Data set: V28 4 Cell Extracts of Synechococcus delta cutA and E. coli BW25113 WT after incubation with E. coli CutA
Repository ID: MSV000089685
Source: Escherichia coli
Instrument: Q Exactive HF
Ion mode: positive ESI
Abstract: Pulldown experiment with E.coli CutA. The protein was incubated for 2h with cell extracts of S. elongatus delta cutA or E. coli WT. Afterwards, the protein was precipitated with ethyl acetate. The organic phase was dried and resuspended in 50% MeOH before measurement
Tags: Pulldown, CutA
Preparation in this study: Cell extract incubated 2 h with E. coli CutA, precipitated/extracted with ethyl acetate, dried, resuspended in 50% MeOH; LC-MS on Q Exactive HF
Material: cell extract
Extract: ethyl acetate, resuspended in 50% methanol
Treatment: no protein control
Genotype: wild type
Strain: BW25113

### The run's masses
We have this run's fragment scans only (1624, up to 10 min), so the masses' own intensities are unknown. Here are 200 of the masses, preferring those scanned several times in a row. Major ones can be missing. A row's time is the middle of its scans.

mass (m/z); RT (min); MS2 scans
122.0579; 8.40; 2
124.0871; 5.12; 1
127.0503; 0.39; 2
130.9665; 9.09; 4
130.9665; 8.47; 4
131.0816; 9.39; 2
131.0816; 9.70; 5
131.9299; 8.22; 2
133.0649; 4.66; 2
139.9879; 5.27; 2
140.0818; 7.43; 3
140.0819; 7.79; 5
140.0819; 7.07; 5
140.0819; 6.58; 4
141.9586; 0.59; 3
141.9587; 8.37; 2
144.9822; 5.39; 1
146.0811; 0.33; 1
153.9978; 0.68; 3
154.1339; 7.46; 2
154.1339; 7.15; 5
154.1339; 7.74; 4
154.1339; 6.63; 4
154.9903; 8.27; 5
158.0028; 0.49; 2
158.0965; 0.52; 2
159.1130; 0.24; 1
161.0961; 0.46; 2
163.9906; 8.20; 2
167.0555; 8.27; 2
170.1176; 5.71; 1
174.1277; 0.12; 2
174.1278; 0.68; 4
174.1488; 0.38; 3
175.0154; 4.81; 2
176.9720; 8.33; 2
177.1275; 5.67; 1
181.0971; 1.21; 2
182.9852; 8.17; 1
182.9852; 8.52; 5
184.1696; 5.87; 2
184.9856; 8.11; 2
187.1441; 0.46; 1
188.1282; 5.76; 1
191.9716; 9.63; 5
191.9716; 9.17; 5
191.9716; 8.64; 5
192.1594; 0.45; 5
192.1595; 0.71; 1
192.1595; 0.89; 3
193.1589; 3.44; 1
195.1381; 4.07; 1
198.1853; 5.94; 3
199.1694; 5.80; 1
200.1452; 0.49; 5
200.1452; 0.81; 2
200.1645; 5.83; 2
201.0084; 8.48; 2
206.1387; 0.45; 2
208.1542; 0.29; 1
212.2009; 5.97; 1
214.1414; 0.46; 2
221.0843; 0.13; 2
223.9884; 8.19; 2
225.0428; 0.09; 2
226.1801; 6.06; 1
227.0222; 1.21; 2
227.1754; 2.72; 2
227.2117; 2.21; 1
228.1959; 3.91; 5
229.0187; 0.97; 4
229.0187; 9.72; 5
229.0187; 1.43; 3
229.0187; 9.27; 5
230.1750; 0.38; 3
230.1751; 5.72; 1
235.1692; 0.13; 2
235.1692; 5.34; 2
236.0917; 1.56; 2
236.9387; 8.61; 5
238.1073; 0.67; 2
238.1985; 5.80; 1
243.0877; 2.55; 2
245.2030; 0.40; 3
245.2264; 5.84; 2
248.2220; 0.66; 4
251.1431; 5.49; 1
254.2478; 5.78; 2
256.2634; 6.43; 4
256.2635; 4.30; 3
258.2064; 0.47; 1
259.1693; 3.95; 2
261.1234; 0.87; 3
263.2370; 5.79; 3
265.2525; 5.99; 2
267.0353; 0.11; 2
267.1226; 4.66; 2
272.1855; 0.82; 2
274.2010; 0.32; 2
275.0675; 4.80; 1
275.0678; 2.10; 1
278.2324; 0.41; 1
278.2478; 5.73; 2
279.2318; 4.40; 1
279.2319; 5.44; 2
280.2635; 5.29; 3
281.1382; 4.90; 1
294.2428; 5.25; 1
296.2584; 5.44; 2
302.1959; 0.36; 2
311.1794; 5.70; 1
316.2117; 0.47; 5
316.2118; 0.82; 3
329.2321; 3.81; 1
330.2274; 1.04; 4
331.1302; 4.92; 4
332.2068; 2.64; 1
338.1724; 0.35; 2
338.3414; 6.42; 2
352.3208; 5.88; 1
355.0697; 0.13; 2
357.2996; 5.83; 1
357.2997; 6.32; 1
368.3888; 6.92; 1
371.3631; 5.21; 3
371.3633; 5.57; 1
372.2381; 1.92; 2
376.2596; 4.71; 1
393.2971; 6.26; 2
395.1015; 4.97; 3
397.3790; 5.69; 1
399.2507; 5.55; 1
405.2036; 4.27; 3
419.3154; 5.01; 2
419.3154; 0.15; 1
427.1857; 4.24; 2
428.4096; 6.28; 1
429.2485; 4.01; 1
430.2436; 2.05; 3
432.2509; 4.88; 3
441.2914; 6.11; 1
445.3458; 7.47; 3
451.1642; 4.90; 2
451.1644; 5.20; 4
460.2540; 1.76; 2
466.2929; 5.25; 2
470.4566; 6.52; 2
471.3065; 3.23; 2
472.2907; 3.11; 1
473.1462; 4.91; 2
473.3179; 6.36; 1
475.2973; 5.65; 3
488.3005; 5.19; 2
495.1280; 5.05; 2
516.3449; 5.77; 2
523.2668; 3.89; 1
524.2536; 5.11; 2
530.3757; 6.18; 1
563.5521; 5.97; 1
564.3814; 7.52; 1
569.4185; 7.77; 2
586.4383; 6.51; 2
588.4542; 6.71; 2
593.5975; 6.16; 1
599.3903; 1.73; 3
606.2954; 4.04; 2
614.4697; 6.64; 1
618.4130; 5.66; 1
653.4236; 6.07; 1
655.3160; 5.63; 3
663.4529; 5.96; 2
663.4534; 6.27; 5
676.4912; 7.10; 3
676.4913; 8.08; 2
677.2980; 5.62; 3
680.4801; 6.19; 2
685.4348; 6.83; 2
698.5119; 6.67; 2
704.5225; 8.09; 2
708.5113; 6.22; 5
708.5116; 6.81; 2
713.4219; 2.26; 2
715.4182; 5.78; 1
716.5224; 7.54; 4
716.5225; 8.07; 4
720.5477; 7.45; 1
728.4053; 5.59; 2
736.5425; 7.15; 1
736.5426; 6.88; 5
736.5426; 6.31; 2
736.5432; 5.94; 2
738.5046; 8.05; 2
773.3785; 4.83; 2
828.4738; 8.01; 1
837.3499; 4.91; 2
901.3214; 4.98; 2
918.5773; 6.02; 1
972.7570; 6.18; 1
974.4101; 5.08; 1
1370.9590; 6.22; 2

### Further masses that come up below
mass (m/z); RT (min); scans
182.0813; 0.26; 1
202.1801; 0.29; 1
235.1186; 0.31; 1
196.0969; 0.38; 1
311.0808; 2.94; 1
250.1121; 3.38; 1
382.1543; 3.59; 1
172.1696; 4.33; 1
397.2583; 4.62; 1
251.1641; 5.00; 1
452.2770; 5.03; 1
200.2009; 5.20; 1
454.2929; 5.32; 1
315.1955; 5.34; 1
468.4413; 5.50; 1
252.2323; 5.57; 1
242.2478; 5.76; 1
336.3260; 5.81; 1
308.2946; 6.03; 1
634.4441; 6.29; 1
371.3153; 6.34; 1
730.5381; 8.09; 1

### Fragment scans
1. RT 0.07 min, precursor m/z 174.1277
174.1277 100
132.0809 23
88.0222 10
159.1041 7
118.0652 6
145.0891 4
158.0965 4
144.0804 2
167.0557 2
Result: [M+H]+ of C12H15N, probably 2,2,4-Trimethyl-1,2-dihydroquinoline, CC1=CC(C)(C)Nc2ccccc21.
Ranked candidates for C12H15N [M+H]+: 2,2,4-Trimethyl-1,2-dihydroquinoline, CC1=CC(C)(C)Nc2ccccc21, p=0.83; something else, p=0.17
Peaks: 174.1277: C12H16N+ precursor; 159.1041: C11H13N+•; 158.0965: C11H12N+ (loss of CH4); 145.0891: C10H11N+•; 144.0804: C10H10N+ (loss of C2H6); 132.0809: C9H10N+ (loss of C3H6); 118.0652: C8H8N+ (loss of C4H8)

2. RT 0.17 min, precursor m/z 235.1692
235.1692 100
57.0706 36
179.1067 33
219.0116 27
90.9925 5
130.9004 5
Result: [M+H]+ of C15H22O2; a weak lead is 3,5-Ditert-butyl-4-hydroxybenzaldehyde, CC(C)(C)c1cc(C=O)cc(C(C)(C)C)c1O or something close to it.
Ranked candidates for C15H22O2 [M+H]+: 3,5-Ditert-butyl-4-hydroxybenzaldehyde, CC(C)(C)c1cc(C=O)cc(C(C)(C)C)c1O, p=0.41; 3,5-Di-tert-butylsalicylaldehyde, CC(C)(C)c1cc(C=O)c(O)c(C(C)(C)C)c1, p=0.09; something else, p=0.50
Peaks: 235.1692: C15H23O2+ precursor; 179.1067: C11H15O2+ (loss of C4H8); 57.0706: C4H9+

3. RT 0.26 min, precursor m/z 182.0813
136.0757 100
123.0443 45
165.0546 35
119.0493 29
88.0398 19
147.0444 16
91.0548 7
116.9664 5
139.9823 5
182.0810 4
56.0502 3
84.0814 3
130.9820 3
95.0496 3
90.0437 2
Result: [M+H]+, C9H11NO3, O=C(O)C(N)Cc1ccc(O)cc1, Tyrosine [level 2].
Peaks: 182.0810: C9H12NO3+ precursor; 165.0546: C9H9O3+ (loss of NH3); 147.0444: C9H7O2+ (loss of H2O + NH3); 136.0757: C8H10NO+ (loss of CH2O2); 123.0443: C7H7O2+ (loss of C2H5NO); 119.0493: C8H7O+ (loss of CH5NO2); 95.0496: C6H7O+ (loss of C3H5NO2); 91.0548: C7H7+ (loss of C2H5NO3)

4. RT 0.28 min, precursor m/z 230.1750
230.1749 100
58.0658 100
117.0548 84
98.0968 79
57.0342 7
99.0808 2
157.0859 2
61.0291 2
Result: [M+H]+ of C12H23NO3; best candidate, uncertain: CC1(C)CC2(CC(C)(C)N1)OCC(CO)O2.
Ranked candidates for C12H23NO3 [M+H]+: CC1(C)CC2(CC(C)(C)N1)OCC(CO)O2, p=0.70; 8,8,10,10-tetramethyl-1,5-dioxa-9-azaspiro[5.5]undecan-3-ol, CC1(C)CC2(CC(C)(C)N1)OCC(O)CO2, p=0.07; something else, p=0.23
Peaks: 230.1749: C12H24NO3+ precursor; 117.0548: C5H9O3+; 98.0968: C6H12N+; 58.0658: C3H8N+; 57.0342: C3H5O+

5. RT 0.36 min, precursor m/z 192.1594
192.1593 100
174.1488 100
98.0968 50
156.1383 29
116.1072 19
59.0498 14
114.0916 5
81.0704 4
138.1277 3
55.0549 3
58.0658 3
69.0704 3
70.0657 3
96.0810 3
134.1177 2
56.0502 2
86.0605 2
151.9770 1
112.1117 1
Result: C9H21NO3, seen as [M+H]+. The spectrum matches Triisopropanolamine, OC(C)CN(CC(C)O)CC(C)O (MSI level 2).
Peaks: 192.1593: C9H22NO3+ precursor; 174.1488: C9H20NO2+ (loss of H2O); 156.1383: C9H18NO+ (loss of 2 H2O); 138.1277: C9H16N+ (loss of 3 H2O); 116.1072: C6H14NO+ (loss of C3H8O2); 114.0916: C6H12NO+; 98.0968: C6H12N+; 96.0810: C6H10N+; 81.0704: C6H9+; 59.0498: C3H7O+

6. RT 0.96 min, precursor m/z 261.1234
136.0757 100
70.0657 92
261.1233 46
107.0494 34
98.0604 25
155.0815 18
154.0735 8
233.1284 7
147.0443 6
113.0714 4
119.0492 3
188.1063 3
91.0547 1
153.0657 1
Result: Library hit: cyclo(tyrosyl-prolyl); C14H16N2O3; [M+H]+; O=C1C(Cc2ccc(O)cc2)N=C(O)C2CCCN12. No standard was run, so an isomer is possible.
Peaks: 261.1233: C14H17N2O3+ precursor; 233.1284: C13H17N2O2+ (loss of CO); 155.0815: C7H11N2O2+ (piece *C1N=C(O)C2CCCN2C1=O); 147.0443: C9H7O2+; 136.0757: C8H10NO+ tyrosine immonium; 119.0492: C8H7O+; 113.0714: C5H9N2O+; 107.0494: C7H7O+ hydroxybenzyl; 98.0604: C5H8NO+; 70.0657: C4H8N+ pyrrolinium (proline/pyrrolidine immonium)

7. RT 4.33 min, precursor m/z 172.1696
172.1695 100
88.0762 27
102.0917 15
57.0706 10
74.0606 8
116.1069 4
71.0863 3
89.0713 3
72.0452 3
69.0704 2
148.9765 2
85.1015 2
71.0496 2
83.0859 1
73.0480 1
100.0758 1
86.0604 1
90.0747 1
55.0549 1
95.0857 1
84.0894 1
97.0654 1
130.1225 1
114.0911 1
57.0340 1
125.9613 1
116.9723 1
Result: [M+H]+ of C10H21NO, probably Decanamide, CCCCCCCCCC(N)=O.
Ranked candidates for C10H21NO [M+H]+: Decanamide, CCCCCCCCCC(N)=O, p=0.73; something else, p=0.27
Peaks: 172.1695: C10H22NO+ precursor; 116.1069: C6H14NO+ (piece *CCCCCC(N)=O); 102.0917: C5H12NO+ (piece *CCCCC(N)=O); 100.0758: C5H10NO+ (piece *CCCCC(N)=O); 88.0762: C4H10NO+ (piece *CCCC(N)=O); 86.0604: C4H8NO+ (piece *CCCC(N)=O); 85.1015: C6H13+ (piece *CCCCCC); 83.0859: C6H11+ (loss of C4H11NO); 74.0606: C3H8NO+ (loss of C7H14); 72.0452: C3H6NO+; 71.0863: C5H11+ (piece *CCCCC); 71.0496: C4H7O+; 69.0704: C5H9+; 57.0706: C4H9+ (piece *CCCC)

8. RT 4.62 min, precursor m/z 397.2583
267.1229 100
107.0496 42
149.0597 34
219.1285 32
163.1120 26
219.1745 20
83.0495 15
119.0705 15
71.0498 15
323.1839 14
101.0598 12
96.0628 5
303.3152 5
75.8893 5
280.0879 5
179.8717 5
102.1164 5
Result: [M+H]+ of C22H36O6; best candidate, uncertain: CC(C)(C)c1cc(CCC(=O)OCC(CO)(CO)CO)cc(C(C)(C)C)c1O.
Ranked candidates for C22H36O6 [M+H]+: CC(C)(C)c1cc(CCC(=O)OCC(CO)(CO)CO)cc(C(C)(C)C)c1O, p=0.69; CC(C)(C)c1cc(CCC(=O)C(O)C(CO)(CO)CO)cc(C(C)(C)C)c1O, p=0.03; something else, p=0.28
Peaks: 267.1229: C14H19O5+; 219.1745: C15H23O+; 163.1120: C11H15O+; 149.0597: C9H9O2+; 119.0705: C5H11O3+; 107.0496: C7H7O+; 101.0598: C5H9O2+; 83.0495: C5H7O+; 71.0498: C4H7O+

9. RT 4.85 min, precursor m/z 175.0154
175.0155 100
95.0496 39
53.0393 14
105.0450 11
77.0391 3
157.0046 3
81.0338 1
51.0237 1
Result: Putatively Phenylphosphoric acid (C6H7O4P, [M+H]+): O=P(O)(O)Oc1ccccc1.
Peaks: 175.0155: C6H8O4P+ precursor; 157.0046: C6H6O3P+ (loss of H2O); 95.0496: C6H7O+ (piece *Oc1ccccc1); 77.0391: C6H5+ phenyl; 53.0393: C4H5+

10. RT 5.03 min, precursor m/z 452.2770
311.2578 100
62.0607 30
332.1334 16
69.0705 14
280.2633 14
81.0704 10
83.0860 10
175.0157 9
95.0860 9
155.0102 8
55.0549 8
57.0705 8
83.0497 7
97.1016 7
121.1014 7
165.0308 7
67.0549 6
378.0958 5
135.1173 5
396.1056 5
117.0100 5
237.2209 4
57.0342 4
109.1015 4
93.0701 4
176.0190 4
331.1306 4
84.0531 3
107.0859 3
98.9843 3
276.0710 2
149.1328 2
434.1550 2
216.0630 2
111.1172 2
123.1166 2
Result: Fragments are those of a lysophosphatidylethanolamine. Mass fits LPE 16:1, C21H42NO7P, as [M+H]+. Double-bond position and branching are not determined.
Peaks: 311.2578: C19H35O3+; 280.2633: C18H34NO+; 237.2209: C16H29O+; 175.0157: C6H8O4P+; 165.0308: C5H10O4P+; 155.0102: C3H8O5P+; 135.1173: C10H15+; 121.1014: C9H13+; 109.1015: C8H13+; 97.1016: C7H13+; 95.0860: C7H11+; 93.0701: C7H9+; 83.0860: C6H11+; 83.0497: C5H7O+; 81.0704: C6H9+; 69.0705: C5H9+; 67.0549: C5H7+; 62.0607: C2H8NO+; 57.0705: C4H9+; 57.0342: C3H5O+; 55.0549: C4H7+

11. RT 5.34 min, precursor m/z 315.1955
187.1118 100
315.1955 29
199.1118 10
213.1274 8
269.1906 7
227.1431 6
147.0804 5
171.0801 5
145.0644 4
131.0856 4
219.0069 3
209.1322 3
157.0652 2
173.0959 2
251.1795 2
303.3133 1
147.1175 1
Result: Neutral formula C20H26O3 ([M+H]+); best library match 1,4a-dimethyl-9-oxo-7-propan-2-yl-3,4,10,10a-tetrahydro-2H-phenanthrene-1-carboxylic acid, SMILES CC(C)c1ccc2c(c1)C(=O)CC1C(C)(C(=O)O)CCCC21C. Isomers are not excluded.
Peaks: 315.1955: C20H27O3+ precursor; 269.1906: C19H25O+ (loss of CH2O2); 251.1795: C19H23+ (loss of CH2O2 + H2O); 227.1431: C16H19O+ (loss of C4H8O2); 213.1274: C15H17O+; 209.1322: C16H17+; 199.1118: C14H15O+; 187.1118: C13H15O+; 173.0959: C12H13O+; 171.0801: C12H11O+; 147.0804: C10H11O+; 145.0644: C10H9O+; 131.0856: C10H11+

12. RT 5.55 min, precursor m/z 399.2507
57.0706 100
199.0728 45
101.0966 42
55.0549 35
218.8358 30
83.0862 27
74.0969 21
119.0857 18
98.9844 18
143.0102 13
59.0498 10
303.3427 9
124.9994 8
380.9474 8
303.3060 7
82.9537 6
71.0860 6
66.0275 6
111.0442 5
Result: Tri(butoxyethyl)phosphate, CCCCOCCOP(=O)(OCCOCCCC)OCCOCCCC; C18H39O7P, [M+H]+. No standard was run.
Ranked candidates for C18H39O7P [M+H]+: Tri(butoxyethyl)phosphate, CCCCOCCOP(=O)(OCCOCCCC)OCCOCCCC, p=0.92; something else, p=0.08
Peaks: 199.0728: C6H16O5P+; 143.0102: C2H8O5P+; 124.9994: C2H6O4P+; 119.0857: C9H11+; 111.0442: C6H7O2+; 101.0966: C6H13O+ (piece *CCOCCCC); 98.9844: H4O4P+; 83.0862: C6H11+; 71.0860: C5H11+; 59.0498: C3H7O+; 57.0706: C4H9+ (piece *CCCC); 55.0549: C4H7+

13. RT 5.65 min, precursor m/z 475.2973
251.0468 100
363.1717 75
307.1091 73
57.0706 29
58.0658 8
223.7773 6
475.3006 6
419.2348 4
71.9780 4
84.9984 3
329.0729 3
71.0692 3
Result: [M+H]+ of C28H43O4P; best candidate, uncertain: bis(2,4-ditert-butylphenyl) hydrogen phosphate, CC(C)(C)c1ccc(OP(=O)(O)Oc2ccc(C(C)(C)C)cc2C(C)(C)C)c(C(C)(C)C)c1.
Ranked candidates for C28H43O4P [M+H]+: bis(2,4-ditert-butylphenyl) hydrogen phosphate, CC(C)(C)c1ccc(OP(=O)(O)Oc2ccc(C(C)(C)C)cc2C(C)(C)C)c(C(C)(C)C)c1, p=0.57; something else, p=0.43
Peaks: 475.3006: C28H44O4P+ precursor; 419.2348: C24H36O4P+ (loss of C4H8); 363.1717: C20H28O4P+; 307.1091: C16H20O4P+; 251.0468: C12H12O4P+; 57.0706: C4H9+

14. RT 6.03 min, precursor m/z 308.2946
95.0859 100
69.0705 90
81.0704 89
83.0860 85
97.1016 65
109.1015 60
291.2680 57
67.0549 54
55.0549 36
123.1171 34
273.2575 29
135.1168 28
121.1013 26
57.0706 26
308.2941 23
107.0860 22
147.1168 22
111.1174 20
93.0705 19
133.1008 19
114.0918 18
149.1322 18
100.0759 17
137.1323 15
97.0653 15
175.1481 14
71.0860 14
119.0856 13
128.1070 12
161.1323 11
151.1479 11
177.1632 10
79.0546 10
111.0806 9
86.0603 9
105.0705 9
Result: A weak lead: FA 20:2 amide, C20H37NO, [M+H]+.
Peaks: 308.2941: C20H38NO+ precursor; 291.2680: C20H35O+ (loss of NH3); 273.2575: C20H33+ (loss of H2O + NH3); 177.1632: C13H21+; 161.1323: C12H17+; 151.1479: C11H19+; 149.1322: C11H17+; 147.1168: C11H15+; 137.1323: C10H17+; 135.1168: C10H15+; 133.1008: C10H13+; 128.1070: C7H14NO+; 123.1171: C9H15+; 121.1013: C9H13+; 119.0856: C9H11+; 114.0918: C6H12NO+; 111.1174: C8H15+; 111.0806: C7H11O+; 109.1015: C8H13+; 107.0860: C8H11+; 105.0705: C8H9+; 100.0759: C5H10NO+; 97.1016: C7H13+; 97.0653: C6H9O+; 95.0859: C7H11+; 93.0705: C7H9+; 86.0603: C4H8NO+; 83.0860: C6H11+; 81.0704: C6H9+; 79.0546: C6H7+; 71.0860: C5H11+; 69.0705: C5H9+; 67.0549: C5H7+; 57.0706: C4H9+; 55.0549: C4H7+

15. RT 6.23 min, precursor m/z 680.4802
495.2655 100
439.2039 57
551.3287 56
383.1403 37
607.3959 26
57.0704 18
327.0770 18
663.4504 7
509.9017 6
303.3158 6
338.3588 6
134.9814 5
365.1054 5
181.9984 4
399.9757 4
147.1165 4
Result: [M+NH4]+ of C42H63O4P, probably Tris(2,4-di-tert-butylphenyl)phosphate, CC(C)(C)c1ccc(OP(=O)(Oc2ccc(C(C)(C)C)cc2C(C)(C)C)Oc2ccc(C(C)(C)C)cc2C(C)(C)C)c(C(C)(C)C)c1.
Ranked candidates for C42H63O4P [M+NH4]+: Tris(2,4-di-tert-butylphenyl)phosphate, CC(C)(C)c1ccc(OP(=O)(Oc2ccc(C(C)(C)C)cc2C(C)(C)C)Oc2ccc(C(C)(C)C)cc2C(C)(C)C)c(C(C)(C)C)c1, p=0.83; something else, p=0.17
Peaks: 551.3287: C34H48O4P+; 495.2655: C30H40O4P+; 439.2039: C26H32O4P+; 147.1165: C11H15+; 57.0704: C4H9+ (piece *C(C)(C)C)

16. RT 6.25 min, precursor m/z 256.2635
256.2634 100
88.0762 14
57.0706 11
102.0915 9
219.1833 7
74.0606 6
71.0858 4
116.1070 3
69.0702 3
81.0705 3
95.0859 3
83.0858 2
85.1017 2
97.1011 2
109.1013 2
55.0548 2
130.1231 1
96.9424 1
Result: Likely Palmitamide, CCCCCCCCCCCCCCCC(N)=O or a close isomer (C16H33NO, [M+H]+).
Peaks: 256.2634: C16H34NO+ precursor; 130.1231: C7H16NO+; 116.1070: C6H14NO+; 109.1013: C8H13+; 102.0915: C5H12NO+; 97.1011: C7H13+; 95.0859: C7H11+; 88.0762: C4H10NO+; 85.1017: C6H13+; 83.0858: C6H11+; 81.0705: C6H9+; 74.0606: C3H8NO+; 71.0858: C5H11+; 69.0702: C5H9+; 57.0706: C4H9+; 55.0548: C4H7+

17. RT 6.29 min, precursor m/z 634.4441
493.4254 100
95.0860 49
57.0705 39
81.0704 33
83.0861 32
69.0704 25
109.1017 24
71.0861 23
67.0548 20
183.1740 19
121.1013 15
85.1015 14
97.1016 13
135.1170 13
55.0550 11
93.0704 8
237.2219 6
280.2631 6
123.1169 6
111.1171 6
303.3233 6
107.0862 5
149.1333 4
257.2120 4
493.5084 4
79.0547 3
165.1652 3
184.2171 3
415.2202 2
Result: Lipid: PE 28:1 (C33H64NO8P, [M+H]+).
Peaks: 493.4254: C31H57O4+; 280.2631: C18H34NO+; 237.2219: C16H29O+; 183.1740: C12H23O+; 149.1333: C11H17+; 135.1170: C10H15+; 123.1169: C9H15+; 121.1013: C9H13+; 111.1171: C8H15+; 109.1017: C8H13+; 107.0862: C8H11+; 97.1016: C7H13+; 95.0860: C7H11+; 93.0704: C7H9+; 85.1015: C6H13+; 83.0861: C6H11+; 81.0704: C6H9+; 71.0861: C5H11+; 69.0704: C5H9+; 67.0548: C5H7+; 57.0705: C4H9+; 55.0550: C4H7+

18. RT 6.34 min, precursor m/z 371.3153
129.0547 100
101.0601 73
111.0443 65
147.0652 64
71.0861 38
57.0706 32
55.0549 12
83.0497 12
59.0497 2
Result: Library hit: Di(2-ethylhexyl) adipate; C22H42O4; [M+H]+; CCCCC(CC)COC(=O)CCCCC(=O)OCC(CC)CCCC.
Peaks: 147.0652: C6H11O4+; 129.0547: C6H9O3+; 111.0443: C6H7O2+; 101.0601: C5H9O2+; 83.0497: C5H7O+; 71.0861: C5H11+; 57.0706: C4H9+ (piece *CCCC); 55.0549: C4H7+

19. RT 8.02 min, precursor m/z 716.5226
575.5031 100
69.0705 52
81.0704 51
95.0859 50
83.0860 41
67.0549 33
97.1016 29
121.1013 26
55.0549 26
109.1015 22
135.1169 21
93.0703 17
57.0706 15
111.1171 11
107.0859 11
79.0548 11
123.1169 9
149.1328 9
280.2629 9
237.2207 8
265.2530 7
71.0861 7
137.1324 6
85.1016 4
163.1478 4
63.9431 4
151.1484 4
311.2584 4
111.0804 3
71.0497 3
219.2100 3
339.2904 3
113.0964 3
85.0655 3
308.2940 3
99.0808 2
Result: Lipid: PE 34:2 (C39H74NO8P, [M+H]+). Only the total of carbons and double bonds is known.
Peaks: 575.5031: C37H67O4+; 265.2530: C18H33O+; 163.1478: C12H19+; 149.1328: C11H17+; 137.1324: C10H17+; 135.1169: C10H15+; 123.1169: C9H15+; 121.1013: C9H13+; 111.1171: C8H15+; 109.1015: C8H13+; 107.0859: C8H11+; 97.1016: C7H13+; 95.0859: C7H11+; 93.0703: C7H9+; 85.1016: C6H13+; 83.0860: C6H11+; 81.0704: C6H9+; 79.0548: C6H7+; 71.0861: C5H11+; 69.0705: C5H9+; 67.0549: C5H7+; 57.0706: C4H9+; 55.0549: C4H7+

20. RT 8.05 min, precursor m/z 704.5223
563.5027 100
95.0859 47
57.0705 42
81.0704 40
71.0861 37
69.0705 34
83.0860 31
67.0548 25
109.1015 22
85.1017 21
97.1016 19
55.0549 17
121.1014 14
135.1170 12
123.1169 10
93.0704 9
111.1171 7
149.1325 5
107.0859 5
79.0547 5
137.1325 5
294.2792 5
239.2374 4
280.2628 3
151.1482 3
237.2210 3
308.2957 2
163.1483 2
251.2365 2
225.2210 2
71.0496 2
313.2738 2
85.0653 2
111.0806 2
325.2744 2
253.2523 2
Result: Lipid: PE 33:1 (C38H74NO8P, [M+H]+).
Peaks: 294.2792: C19H36NO+; 239.2374: C16H31O+; 149.1325: C11H17+; 137.1325: C10H17+; 135.1170: C10H15+; 123.1169: C9H15+; 121.1014: C9H13+; 111.1171: C8H15+; 109.1015: C8H13+; 107.0859: C8H11+; 97.1016: C7H13+; 95.0859: C7H11+; 93.0704: C7H9+; 85.1017: C6H13+; 83.0860: C6H11+; 81.0704: C6H9+; 79.0547: C6H7+; 71.0861: C5H11+; 69.0705: C5H9+; 67.0548: C5H7+; 57.0705: C4H9+; 55.0549: C4H7+

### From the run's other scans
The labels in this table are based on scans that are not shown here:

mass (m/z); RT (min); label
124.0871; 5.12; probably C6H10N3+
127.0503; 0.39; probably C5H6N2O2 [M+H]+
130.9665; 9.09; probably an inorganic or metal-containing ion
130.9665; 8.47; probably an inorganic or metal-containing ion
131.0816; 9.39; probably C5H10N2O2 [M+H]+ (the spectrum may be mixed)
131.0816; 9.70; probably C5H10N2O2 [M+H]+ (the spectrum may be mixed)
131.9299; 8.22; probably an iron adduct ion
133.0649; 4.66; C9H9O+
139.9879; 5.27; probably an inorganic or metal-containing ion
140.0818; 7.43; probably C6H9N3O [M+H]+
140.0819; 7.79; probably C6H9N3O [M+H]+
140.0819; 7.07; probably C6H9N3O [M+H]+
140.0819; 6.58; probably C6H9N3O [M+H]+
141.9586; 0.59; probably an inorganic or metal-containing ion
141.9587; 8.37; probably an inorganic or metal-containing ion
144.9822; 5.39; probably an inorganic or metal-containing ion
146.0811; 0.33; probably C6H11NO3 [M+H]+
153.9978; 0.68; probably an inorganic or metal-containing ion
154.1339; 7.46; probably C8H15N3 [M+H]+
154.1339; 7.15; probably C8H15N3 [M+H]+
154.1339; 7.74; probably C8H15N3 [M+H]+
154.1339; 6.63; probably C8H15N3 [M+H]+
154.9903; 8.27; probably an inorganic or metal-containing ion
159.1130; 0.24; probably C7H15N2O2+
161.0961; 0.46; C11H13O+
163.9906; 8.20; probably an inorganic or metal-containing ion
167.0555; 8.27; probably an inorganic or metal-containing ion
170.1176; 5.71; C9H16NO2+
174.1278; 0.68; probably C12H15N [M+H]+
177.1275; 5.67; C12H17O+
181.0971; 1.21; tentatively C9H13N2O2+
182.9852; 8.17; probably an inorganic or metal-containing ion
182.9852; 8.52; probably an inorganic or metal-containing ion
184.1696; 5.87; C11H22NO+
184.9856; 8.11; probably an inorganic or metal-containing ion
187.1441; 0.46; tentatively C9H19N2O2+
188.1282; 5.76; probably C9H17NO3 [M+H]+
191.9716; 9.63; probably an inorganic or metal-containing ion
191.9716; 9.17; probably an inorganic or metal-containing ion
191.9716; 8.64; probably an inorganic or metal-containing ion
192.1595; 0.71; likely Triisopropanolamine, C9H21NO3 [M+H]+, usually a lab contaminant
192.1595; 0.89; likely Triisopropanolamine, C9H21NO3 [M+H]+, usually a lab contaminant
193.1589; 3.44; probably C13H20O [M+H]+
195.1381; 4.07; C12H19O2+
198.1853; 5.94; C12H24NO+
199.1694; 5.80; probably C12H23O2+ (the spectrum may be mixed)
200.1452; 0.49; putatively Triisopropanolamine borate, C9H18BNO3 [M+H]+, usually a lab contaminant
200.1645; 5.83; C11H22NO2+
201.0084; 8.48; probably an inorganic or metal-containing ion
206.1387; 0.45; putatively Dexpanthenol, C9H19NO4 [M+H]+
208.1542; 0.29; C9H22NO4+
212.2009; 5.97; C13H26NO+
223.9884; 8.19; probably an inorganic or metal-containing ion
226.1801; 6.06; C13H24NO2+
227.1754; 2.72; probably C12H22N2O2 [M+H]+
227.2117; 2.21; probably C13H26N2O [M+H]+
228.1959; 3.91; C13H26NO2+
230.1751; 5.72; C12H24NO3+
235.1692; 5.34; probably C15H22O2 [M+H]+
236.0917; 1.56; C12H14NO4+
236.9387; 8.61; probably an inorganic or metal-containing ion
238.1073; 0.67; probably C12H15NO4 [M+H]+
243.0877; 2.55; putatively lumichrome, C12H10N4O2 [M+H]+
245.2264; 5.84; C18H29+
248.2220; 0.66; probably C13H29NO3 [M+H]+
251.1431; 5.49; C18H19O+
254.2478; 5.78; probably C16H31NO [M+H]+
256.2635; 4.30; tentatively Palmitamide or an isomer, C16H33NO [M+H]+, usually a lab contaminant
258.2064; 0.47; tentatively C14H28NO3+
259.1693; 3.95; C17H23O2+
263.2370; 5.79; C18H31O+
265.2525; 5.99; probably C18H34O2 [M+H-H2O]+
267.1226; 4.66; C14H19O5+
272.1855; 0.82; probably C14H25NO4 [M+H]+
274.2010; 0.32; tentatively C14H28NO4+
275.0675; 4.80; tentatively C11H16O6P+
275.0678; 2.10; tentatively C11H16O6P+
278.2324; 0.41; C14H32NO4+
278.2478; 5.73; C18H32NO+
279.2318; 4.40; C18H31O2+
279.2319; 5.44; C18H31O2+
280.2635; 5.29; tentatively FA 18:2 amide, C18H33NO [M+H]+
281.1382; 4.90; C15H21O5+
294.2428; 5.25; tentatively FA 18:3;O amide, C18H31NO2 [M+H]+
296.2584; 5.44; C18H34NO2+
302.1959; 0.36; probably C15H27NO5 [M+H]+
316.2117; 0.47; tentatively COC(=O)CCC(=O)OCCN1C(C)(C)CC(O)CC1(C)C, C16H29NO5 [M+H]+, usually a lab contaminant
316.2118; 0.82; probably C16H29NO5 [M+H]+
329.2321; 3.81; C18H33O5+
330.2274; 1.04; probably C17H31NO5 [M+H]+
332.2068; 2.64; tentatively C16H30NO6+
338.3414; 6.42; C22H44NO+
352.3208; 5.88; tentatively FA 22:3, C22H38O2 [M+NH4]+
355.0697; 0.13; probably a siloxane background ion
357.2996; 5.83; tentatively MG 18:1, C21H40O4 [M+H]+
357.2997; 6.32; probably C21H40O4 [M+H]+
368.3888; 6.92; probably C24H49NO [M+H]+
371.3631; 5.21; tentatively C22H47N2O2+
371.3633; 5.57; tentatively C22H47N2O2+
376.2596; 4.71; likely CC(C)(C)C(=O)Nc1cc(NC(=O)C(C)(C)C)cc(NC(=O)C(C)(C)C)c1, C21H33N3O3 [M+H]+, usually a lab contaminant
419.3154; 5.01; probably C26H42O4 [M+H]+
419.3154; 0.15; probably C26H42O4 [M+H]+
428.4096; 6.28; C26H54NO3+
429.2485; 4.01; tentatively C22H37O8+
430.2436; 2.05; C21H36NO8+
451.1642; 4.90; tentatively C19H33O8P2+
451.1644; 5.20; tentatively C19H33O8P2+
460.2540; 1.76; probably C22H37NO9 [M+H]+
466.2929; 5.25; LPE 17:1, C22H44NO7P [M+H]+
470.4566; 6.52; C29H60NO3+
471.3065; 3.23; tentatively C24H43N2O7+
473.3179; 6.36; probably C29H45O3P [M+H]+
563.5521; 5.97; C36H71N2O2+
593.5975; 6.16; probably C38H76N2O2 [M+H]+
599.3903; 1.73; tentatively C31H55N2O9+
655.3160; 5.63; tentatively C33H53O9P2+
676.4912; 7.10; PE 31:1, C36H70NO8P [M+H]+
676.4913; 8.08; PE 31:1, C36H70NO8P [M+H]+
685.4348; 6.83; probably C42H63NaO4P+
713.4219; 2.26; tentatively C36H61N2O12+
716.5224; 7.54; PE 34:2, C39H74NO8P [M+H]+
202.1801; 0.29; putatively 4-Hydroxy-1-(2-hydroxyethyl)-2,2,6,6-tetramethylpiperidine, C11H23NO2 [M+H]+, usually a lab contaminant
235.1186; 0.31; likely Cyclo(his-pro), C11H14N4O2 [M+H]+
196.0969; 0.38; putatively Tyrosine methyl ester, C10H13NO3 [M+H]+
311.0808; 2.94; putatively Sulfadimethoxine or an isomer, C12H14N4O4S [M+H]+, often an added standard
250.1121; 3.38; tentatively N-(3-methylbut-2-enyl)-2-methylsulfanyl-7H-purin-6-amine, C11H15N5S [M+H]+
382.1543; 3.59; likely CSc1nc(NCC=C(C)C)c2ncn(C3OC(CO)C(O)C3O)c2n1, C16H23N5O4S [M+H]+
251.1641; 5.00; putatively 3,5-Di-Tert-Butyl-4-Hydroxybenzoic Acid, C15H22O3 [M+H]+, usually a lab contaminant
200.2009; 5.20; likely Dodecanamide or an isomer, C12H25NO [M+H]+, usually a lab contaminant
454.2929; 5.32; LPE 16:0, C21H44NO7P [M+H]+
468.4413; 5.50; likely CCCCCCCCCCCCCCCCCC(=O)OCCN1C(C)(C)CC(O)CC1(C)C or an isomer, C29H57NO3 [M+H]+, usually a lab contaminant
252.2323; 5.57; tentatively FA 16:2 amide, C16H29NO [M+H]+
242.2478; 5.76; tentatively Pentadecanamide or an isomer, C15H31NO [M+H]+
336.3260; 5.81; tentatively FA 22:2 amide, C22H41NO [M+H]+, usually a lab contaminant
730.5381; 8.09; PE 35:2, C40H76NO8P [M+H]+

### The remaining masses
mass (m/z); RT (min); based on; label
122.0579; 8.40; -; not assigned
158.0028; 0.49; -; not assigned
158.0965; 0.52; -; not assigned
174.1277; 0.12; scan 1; likely 2,2,4-Trimethyl-1,2-dihydroquinoline, C12H15N [M+H]+, usually a lab contaminant
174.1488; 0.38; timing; probably [M+H-H2O]+ of the molecule that gives 192.1594 (putatively Triisopropanolamine), usually a lab contaminant
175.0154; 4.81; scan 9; putatively Phenylphosphoric acid, C6H7O4P [M+H]+
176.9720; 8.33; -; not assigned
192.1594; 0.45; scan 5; putatively Triisopropanolamine, C9H21NO3 [M+H]+, usually a lab contaminant
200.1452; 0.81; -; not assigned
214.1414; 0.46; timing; probably [M+Na]+ of the molecule that gives 192.1594 (putatively Triisopropanolamine), usually a lab contaminant
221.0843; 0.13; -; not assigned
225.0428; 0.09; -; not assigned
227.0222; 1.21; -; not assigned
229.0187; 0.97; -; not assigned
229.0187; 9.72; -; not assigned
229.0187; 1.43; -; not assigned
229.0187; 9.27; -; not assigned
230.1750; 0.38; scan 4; tentatively CC1(C)CC2(CC(C)(C)N1)OCC(CO)O2, C12H23NO3 [M+H]+
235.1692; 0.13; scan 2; tentatively 3,5-Ditert-butyl-4-hydroxybenzaldehyde or an isomer, C15H22O2 [M+H]+, usually a lab contaminant
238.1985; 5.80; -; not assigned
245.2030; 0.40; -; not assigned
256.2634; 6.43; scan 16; likely Palmitamide or an isomer, C16H33NO [M+H]+, usually a lab contaminant
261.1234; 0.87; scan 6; putatively cyclo(tyrosyl-prolyl), C14H16N2O3 [M+H]+
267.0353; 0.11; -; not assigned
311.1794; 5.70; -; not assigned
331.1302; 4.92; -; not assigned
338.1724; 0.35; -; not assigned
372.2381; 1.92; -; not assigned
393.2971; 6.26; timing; probably [M+Na]+ of the molecule that gives 371.3153 (putatively Di(2-ethylhexyl) adipate), usually a lab contaminant
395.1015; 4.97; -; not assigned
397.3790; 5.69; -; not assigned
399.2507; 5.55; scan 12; Tri(butoxyethyl)phosphate, C18H39O7P [M+H]+, usually a lab contaminant
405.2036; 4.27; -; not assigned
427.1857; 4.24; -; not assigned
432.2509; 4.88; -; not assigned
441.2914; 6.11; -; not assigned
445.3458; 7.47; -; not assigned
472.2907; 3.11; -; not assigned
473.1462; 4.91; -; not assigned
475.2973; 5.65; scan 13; tentatively bis(2,4-ditert-butylphenyl) hydrogen phosphate, C28H43O4P [M+H]+, usually a lab contaminant
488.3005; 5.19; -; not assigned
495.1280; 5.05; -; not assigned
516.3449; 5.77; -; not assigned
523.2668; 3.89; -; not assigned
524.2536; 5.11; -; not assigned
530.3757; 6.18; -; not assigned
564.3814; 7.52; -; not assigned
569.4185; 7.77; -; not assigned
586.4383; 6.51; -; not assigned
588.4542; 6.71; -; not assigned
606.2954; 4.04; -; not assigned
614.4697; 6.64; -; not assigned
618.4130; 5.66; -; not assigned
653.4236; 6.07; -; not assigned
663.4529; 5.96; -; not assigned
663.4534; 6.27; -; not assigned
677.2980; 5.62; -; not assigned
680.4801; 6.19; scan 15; likely Tris(2,4-di-tert-butylphenyl)phosphate, C42H63O4P [M+NH4]+, usually a lab contaminant
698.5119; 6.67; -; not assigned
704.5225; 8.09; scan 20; PE 33:1, C38H74NO8P [M+H]+
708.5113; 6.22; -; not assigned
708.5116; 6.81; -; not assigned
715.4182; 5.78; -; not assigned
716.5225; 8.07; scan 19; PE 34:2, C39H74NO8P [M+H]+
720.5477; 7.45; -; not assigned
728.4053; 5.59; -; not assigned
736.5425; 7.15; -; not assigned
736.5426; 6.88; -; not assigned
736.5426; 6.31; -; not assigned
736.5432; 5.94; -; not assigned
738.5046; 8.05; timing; probably [M+Na]+ of the molecule that gives 716.5225 (PE 34:2)
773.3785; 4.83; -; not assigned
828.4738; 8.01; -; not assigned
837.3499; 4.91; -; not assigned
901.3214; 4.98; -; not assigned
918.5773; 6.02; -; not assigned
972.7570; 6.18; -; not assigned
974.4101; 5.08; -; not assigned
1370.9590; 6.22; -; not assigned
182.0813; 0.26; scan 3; putatively Tyrosine, C9H11NO3 [M+H]+
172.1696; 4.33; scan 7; likely Decanamide, C10H21NO [M+H]+
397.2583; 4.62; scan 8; tentatively CC(C)(C)c1cc(CCC(=O)OCC(CO)(CO)CO)cc(C(C)(C)C)c1O, C22H36O6 [M+H]+, usually a lab contaminant
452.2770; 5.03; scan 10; LPE 16:1, C21H42NO7P [M+H]+
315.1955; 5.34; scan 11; putatively 1,4a-dimethyl-9-oxo-7-propan-2-yl-3,4,10,10a-tetrahydro-2H-phenanthrene-1-carboxylic acid, C20H26O3 [M+H]+
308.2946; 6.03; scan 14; tentatively FA 20:2 amide, C20H37NO [M+H]+
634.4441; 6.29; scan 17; PE 28:1, C33H64NO8P [M+H]+
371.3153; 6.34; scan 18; putatively Di(2-ethylhexyl) adipate, C22H42O4 [M+H]+, usually a lab contaminant

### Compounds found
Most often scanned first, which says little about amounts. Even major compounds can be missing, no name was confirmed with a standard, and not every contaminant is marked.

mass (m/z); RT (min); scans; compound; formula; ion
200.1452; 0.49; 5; putatively Triisopropanolamine borate, usually a lab contaminant; C9H18BNO3; [M+H]+
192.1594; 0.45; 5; putatively Triisopropanolamine, usually a lab contaminant; C9H21NO3; [M+H]+
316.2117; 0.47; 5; tentatively COC(=O)CCC(=O)OCCN1C(C)(C)CC(O)CC1(C)C, usually a lab contaminant; C16H29NO5; [M+H]+
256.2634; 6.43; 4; likely Palmitamide or an isomer, usually a lab contaminant; C16H33NO; [M+H]+
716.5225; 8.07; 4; PE 34:2; C39H74NO8P; [M+H]+
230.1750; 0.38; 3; tentatively CC1(C)CC2(CC(C)(C)N1)OCC(CO)O2; C12H23NO3; [M+H]+
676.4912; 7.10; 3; PE 31:1; C36H70NO8P; [M+H]+
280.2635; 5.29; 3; tentatively FA 18:2 amide; C18H33NO; [M+H]+
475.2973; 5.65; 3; tentatively bis(2,4-ditert-butylphenyl) hydrogen phosphate, usually a lab contaminant; C28H43O4P; [M+H]+
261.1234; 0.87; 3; putatively cyclo(tyrosyl-prolyl); C14H16N2O3; [M+H]+
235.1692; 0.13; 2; tentatively 3,5-Ditert-butyl-4-hydroxybenzaldehyde or an isomer, usually a lab contaminant; C15H22O2; [M+H]+
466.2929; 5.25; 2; LPE 17:1; C22H44NO7P; [M+H]+
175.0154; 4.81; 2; putatively Phenylphosphoric acid; C6H7O4P; [M+H]+
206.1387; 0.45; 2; putatively Dexpanthenol; C9H19NO4; [M+H]+
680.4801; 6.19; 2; likely Tris(2,4-di-tert-butylphenyl)phosphate, usually a lab contaminant; C42H63O4P; [M+NH4]+
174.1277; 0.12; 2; likely 2,2,4-Trimethyl-1,2-dihydroquinoline, usually a lab contaminant; C12H15N; [M+H]+
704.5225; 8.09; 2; PE 33:1; C38H74NO8P; [M+H]+
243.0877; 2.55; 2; putatively lumichrome; C12H10N4O2; [M+H]+
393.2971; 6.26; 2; putatively Di(2-ethylhexyl) adipate, usually a lab contaminant; C22H42O4; probably [M+Na]+
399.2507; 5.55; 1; Tri(butoxyethyl)phosphate, usually a lab contaminant; C18H39O7P; [M+H]+
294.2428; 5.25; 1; tentatively FA 18:3;O amide; C18H31NO2; [M+H]+
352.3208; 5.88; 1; tentatively FA 22:3; C22H38O2; [M+NH4]+
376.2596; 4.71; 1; likely CC(C)(C)C(=O)Nc1cc(NC(=O)C(C)(C)C)cc(NC(=O)C(C)(C)C)c1, usually a lab contaminant; C21H33N3O3; [M+H]+
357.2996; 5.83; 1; tentatively MG 18:1; C21H40O4; [M+H]+
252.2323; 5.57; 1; tentatively FA 16:2 amide; C16H29NO; [M+H]+
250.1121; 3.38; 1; tentatively N-(3-methylbut-2-enyl)-2-methylsulfanyl-7H-purin-6-amine; C11H15N5S; [M+H]+
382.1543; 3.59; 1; likely CSc1nc(NCC=C(C)C)c2ncn(C3OC(CO)C(O)C3O)c2n1; C16H23N5O4S; [M+H]+
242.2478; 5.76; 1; tentatively Pentadecanamide or an isomer; C15H31NO; [M+H]+
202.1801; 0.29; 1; putatively 4-Hydroxy-1-(2-hydroxyethyl)-2,2,6,6-tetramethylpiperidine, usually a lab contaminant; C11H23NO2; [M+H]+
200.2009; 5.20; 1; likely Dodecanamide or an isomer, usually a lab contaminant; C12H25NO; [M+H]+
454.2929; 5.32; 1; LPE 16:0; C21H44NO7P; [M+H]+
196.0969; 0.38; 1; putatively Tyrosine methyl ester; C10H13NO3; [M+H]+
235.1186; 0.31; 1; likely Cyclo(his-pro); C11H14N4O2; [M+H]+
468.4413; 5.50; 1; likely CCCCCCCCCCCCCCCCCC(=O)OCCN1C(C)(C)CC(O)CC1(C)C or an isomer, usually a lab contaminant; C29H57NO3; [M+H]+
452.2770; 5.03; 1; LPE 16:1; C21H42NO7P; [M+H]+
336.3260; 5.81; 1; tentatively FA 22:2 amide, usually a lab contaminant; C22H41NO; [M+H]+
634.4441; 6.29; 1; PE 28:1; C33H64NO8P; [M+H]+
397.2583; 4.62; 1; tentatively CC(C)(C)c1cc(CCC(=O)OCC(CO)(CO)CO)cc(C(C)(C)C)c1O, usually a lab contaminant; C22H36O6; [M+H]+
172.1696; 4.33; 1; likely Decanamide; C10H21NO; [M+H]+
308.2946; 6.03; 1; tentatively FA 20:2 amide; C20H37NO; [M+H]+
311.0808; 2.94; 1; putatively Sulfadimethoxine or an isomer, often an added standard; C12H14N4O4S; [M+H]+
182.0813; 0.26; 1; putatively Tyrosine; C9H11NO3; [M+H]+
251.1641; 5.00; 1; putatively 3,5-Di-Tert-Butyl-4-Hydroxybenzoic Acid, usually a lab contaminant; C15H22O3; [M+H]+
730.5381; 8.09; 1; PE 35:2; C40H76NO8P; [M+H]+
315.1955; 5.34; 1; putatively 1,4a-dimethyl-9-oxo-7-propan-2-yl-3,4,10,10a-tetrahydro-2H-phenanthrene-1-carboxylic acid; C20H26O3; [M+H]+